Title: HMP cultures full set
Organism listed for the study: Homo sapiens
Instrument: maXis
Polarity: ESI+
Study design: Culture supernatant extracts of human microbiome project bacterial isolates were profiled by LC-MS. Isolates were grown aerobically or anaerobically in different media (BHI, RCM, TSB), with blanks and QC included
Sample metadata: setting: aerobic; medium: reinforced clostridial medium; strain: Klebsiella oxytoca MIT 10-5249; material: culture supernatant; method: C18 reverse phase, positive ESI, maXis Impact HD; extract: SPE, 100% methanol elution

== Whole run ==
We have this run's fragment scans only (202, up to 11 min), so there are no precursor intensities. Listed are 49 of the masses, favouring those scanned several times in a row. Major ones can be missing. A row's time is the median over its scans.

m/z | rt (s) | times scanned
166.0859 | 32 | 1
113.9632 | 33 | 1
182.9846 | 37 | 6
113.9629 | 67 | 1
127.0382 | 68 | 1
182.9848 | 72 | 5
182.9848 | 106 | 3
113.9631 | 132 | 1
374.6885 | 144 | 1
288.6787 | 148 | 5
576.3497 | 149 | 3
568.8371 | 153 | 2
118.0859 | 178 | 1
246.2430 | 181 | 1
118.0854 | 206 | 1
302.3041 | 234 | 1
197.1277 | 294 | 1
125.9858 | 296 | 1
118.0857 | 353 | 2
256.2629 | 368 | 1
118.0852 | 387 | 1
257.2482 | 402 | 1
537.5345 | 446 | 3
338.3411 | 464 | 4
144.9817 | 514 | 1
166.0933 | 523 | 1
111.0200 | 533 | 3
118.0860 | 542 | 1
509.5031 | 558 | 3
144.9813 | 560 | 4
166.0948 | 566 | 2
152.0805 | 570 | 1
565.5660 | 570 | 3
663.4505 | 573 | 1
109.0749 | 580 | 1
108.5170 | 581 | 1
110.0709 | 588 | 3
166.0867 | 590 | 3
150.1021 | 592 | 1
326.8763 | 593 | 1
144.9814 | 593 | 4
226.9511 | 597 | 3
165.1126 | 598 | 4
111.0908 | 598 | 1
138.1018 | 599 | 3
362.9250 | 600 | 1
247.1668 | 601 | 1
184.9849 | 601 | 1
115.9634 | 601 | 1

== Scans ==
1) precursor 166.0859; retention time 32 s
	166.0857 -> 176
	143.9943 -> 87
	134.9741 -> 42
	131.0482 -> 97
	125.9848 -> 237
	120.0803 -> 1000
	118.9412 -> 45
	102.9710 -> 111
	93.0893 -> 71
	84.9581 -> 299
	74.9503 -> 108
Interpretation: Phenylalanine, NC(Cc1ccccc1)C(=O)O; C9H11NO2, [M+H]+. No standard was run. Class: Carboxylic acids and derivatives. This scan alone may not settle the call.
Candidates for C9H11NO2 [M+H]+, with the chance of each: Phenylalanine, NC(Cc1ccccc1)C(=O)O, p=0.92 | something else, p=0.08
Peak assignments: m/z 120.0803 C8H10N+ phenylalanine immonium | m/z 131.0482 C9H7O+ loss of H2O + NH3 | m/z 166.0857 C9H12NO2+ precursor

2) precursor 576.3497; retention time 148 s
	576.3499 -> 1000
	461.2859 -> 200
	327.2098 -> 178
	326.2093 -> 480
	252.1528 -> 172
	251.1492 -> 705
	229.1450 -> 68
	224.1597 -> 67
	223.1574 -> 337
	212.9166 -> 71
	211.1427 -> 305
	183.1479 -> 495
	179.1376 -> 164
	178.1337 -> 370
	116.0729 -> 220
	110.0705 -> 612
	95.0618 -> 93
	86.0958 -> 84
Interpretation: Ion C28H46N7O6+, likely [M+H]+ of C28H45N7O6; structure open. Class: Polypeptides.
Candidates for C28H45N7O6 [M+H]+, with the chance of each: CC(C)CC(NC(=O)C1CCCN1C(=O)C(CC(C)C)NC(=O)C(N)Cc1cnc[nH]1)C(=O)N1CCCC1C(=O)O, p=0.13 | CCC(C)C(NC(=O)C1CCCN1C(=O)C(NC(=O)C(N)Cc1cnc[nH]1)C(C)CC)C(=O)N1CCCC1C(=O)O (in silico), p=0.04 | CCC(C)C(NC(=O)C(N)Cc1cnc[nH]1)C(=O)N1CCCC1C(=O)NC(CC(C)C)C(=O)N1CCCC1C(=O)O (in silico), p=0.03 | something else, p=0.80
Peak assignments: m/z 86.0958 C5H12N+ | m/z 110.0705 C5H8N3+ | m/z 178.1337 C10H16N3+ | m/z 183.1479 C10H19N2O+ | m/z 211.1427 C11H19N2O2+ | m/z 223.1574 C13H21NO2+• | m/z 229.1450 C13H17N4+ | m/z 576.3499 C28H46N7O6+ precursor

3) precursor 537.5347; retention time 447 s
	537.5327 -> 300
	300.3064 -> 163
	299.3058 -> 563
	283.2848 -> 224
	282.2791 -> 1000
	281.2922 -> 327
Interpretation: [M+H]+ of C34H68N2O2; a weak lead is N-[2-(hexadecanoylamino)ethyl]hexadecanamide, CCCCCCCCCCCCCCCC(=O)NCCNC(=O)CCCCCCCCCCCCCCC or something close to it. Class: Fatty Acyls.
Peak assignments: m/z 281.2922 C18H37N2+ | m/z 282.2791 C18H36NO+ | m/z 299.3058 C18H39N2O+ | m/z 537.5327 C34H69N2O2+ precursor

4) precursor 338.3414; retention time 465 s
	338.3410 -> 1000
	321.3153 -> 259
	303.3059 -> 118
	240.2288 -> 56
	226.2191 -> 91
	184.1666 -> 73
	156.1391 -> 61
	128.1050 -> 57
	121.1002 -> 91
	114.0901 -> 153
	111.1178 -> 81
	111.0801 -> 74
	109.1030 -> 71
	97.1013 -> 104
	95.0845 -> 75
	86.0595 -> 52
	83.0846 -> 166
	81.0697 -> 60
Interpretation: Tentatively the lipid FA 22:1 amide (C22H43NO, [M+H]+).
Peak assignments: m/z 81.0697 C6H9+ | m/z 83.0846 C6H11+ | m/z 86.0595 C4H8NO+ | m/z 95.0845 C7H11+ | m/z 97.1013 C7H13+ | m/z 111.0801 C7H11O+ | m/z 114.0901 C6H12NO+ | m/z 121.1002 C9H13+ | m/z 156.1391 C9H18NO+ | m/z 303.3059 C22H39+ loss of H2O + NH3 | m/z 321.3153 C22H41O+ loss of NH3 | m/z 338.3410 C22H44NO+ precursor

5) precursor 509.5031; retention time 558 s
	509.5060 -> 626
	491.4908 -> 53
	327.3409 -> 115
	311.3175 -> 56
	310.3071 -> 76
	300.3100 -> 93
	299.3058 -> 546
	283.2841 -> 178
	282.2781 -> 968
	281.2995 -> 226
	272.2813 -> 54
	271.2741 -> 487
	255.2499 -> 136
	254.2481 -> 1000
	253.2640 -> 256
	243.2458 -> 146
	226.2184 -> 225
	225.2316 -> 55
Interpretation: Ion C32H65N2O2+, likely [M+H]+ of C32H64N2O2; structure open. Class: Fatty Acyls.
Candidates for C32H64N2O2 [M+H]+, with the chance of each: N-[2-(tetradecanoylamino)ethyl]hexadecanamide, CCCCCCCCCCCCCCCC(=O)NCCNC(=O)CCCCCCCCCCCCC, p=0.50 | something else, p=0.50
Peak assignments: m/z 225.2316 C14H29N2+ | m/z 253.2640 C16H33N2+ | m/z 254.2481 C16H32NO+ | m/z 271.2741 C16H35N2O+ | m/z 282.2781 C18H36NO+ | m/z 299.3058 C18H39N2O+ | m/z 310.3071 C20H40NO+ | m/z 491.4908 C32H63N2O+ loss of H2O | m/z 509.5060 C32H65N2O2+ precursor

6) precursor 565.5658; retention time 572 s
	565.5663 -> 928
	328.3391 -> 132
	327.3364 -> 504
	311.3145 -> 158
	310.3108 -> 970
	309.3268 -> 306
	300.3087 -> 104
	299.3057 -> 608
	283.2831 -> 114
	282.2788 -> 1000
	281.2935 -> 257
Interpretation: Likely N-[2-(hexadecanoylamino)ethyl]octadecanamide, CCCCCCCCCCCCCCCCCC(=O)NCCNC(=O)CCCCCCCCCCCCCCC or a close isomer (C36H72N2O2, [M+H]+). Class: Fatty Acyls.
Peak assignments: m/z 281.2935 C18H37N2+ | m/z 282.2788 C18H36NO+ | m/z 299.3057 C18H39N2O+ | m/z 309.3268 C20H41N2+ | m/z 310.3108 C20H40NO+ | m/z 327.3364 C20H43N2O+ | m/z 565.5663 C36H73N2O2+ precursor

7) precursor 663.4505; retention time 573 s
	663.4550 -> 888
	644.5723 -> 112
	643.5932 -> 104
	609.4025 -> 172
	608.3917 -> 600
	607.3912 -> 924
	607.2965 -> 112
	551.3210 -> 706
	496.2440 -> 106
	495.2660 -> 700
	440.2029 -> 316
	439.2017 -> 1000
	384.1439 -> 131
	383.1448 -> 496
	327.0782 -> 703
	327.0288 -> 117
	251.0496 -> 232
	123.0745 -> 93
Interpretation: Likely Tris(2,4-di-tert-butylphenyl)phosphate, CC(C)(C)c1ccc(OP(=O)(Oc2ccc(C(C)(C)C)cc2C(C)(C)C)Oc2ccc(C(C)(C)C)cc2C(C)(C)C)c(C(C)(C)C)c1 (C42H63O4P, [M+H]+). Class: Organic phosphoric acids and derivatives.
Candidates for C42H63O4P [M+H]+, with the chance of each: Tris(2,4-di-tert-butylphenyl)phosphate, CC(C)(C)c1ccc(OP(=O)(Oc2ccc(C(C)(C)C)cc2C(C)(C)C)Oc2ccc(C(C)(C)C)cc2C(C)(C)C)c(C(C)(C)C)c1, p=0.79 | something else, p=0.21
Peak assignments: m/z 439.2017 C26H32O4P+ | m/z 495.2660 C30H40O4P+ | m/z 607.3912 C38H56O4P+ loss of C4H8 | m/z 609.4025 C38H58O4P+ loss of C4H6 | m/z 663.4550 C42H64O4P+ precursor

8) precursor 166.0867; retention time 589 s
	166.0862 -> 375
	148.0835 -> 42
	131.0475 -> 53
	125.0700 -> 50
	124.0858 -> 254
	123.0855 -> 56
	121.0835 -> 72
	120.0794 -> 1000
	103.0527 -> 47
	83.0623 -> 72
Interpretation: Likely Phenylalanine, NC(Cc1ccccc1)C(=O)O (C9H11NO2, [M+H]+). Class: Carboxylic acids and derivatives.
Candidates for C9H11NO2 [M+H]+, with the chance of each: Phenylalanine, NC(Cc1ccccc1)C(=O)O, p=0.88 | something else, p=0.12
Peak assignments: m/z 103.0527 C8H7+ loss of CH5NO2 | m/z 120.0794 C8H10N+ phenylalanine immonium | m/z 131.0475 C9H7O+ loss of H2O + NH3 | m/z 166.0862 C9H12NO2+ precursor

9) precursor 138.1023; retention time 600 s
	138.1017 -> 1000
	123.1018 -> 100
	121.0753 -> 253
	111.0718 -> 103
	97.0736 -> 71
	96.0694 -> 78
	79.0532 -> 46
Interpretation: Ion C7H12N3+, likely [M+H]+ of C7H11N3; structure open.

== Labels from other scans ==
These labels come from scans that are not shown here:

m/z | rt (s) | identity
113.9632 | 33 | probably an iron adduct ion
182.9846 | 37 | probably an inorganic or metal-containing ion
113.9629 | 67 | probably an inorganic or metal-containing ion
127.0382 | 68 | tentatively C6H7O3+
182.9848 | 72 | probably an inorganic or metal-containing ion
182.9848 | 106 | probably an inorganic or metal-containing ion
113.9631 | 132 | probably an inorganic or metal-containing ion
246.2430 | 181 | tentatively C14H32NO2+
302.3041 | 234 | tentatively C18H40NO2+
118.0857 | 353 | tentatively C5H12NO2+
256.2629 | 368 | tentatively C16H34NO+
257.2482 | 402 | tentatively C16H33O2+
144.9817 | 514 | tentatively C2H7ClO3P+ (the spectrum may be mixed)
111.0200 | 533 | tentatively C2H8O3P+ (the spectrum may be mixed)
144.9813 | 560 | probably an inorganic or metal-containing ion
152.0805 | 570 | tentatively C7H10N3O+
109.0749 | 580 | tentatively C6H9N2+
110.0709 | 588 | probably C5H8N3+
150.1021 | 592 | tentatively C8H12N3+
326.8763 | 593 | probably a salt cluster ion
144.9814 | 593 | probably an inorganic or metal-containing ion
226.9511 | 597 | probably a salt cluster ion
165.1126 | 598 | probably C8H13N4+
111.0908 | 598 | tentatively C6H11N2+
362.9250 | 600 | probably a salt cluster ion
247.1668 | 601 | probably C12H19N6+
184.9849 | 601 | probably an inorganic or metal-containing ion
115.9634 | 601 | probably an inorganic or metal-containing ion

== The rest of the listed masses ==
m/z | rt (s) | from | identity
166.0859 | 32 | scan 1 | likely Phenylalanine, C9H11NO2 [M+H]+
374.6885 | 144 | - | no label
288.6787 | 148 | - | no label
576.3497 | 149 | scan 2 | probably C28H45N7O6 [M+H]+
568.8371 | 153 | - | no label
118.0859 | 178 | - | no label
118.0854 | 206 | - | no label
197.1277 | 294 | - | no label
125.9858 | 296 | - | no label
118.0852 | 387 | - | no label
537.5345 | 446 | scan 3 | tentatively N-[2-(hexadecanoylamino)ethyl]hexadecanamide or an isomer, C34H68N2O2 [M+H]+, usually a lab contaminant
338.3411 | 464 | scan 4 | tentatively FA 22:1 amide, C22H43NO [M+H]+, usually a lab contaminant
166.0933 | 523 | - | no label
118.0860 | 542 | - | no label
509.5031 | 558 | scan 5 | probably C32H64N2O2 [M+H]+
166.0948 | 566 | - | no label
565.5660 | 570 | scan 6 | likely N-[2-(hexadecanoylamino)ethyl]octadecanamide or an isomer, C36H72N2O2 [M+H]+, usually a lab contaminant
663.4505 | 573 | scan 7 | likely Tris(2,4-di-tert-butylphenyl)phosphate, C42H63O4P [M+H]+, usually a lab contaminant
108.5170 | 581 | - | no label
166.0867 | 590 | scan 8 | likely Phenylalanine, C9H11NO2 [M+H]+
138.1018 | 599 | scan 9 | probably C7H11N3 [M+H]+

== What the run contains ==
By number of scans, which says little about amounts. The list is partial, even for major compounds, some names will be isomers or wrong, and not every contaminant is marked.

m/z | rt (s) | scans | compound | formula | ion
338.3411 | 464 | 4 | tentatively FA 22:1 amide, usually a lab contaminant | C22H43NO | [M+H]+
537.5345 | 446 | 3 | tentatively N-[2-(hexadecanoylamino)ethyl]hexadecanamide or an isomer, usually a lab contaminant | C34H68N2O2 | [M+H]+
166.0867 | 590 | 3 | likely Phenylalanine | C9H11NO2 | [M+H]+
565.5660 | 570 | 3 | likely N-[2-(hexadecanoylamino)ethyl]octadecanamide or an isomer, usually a lab contaminant | C36H72N2O2 | [M+H]+
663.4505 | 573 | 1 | likely Tris(2,4-di-tert-butylphenyl)phosphate, usually a lab contaminant | C42H63O4P | [M+H]+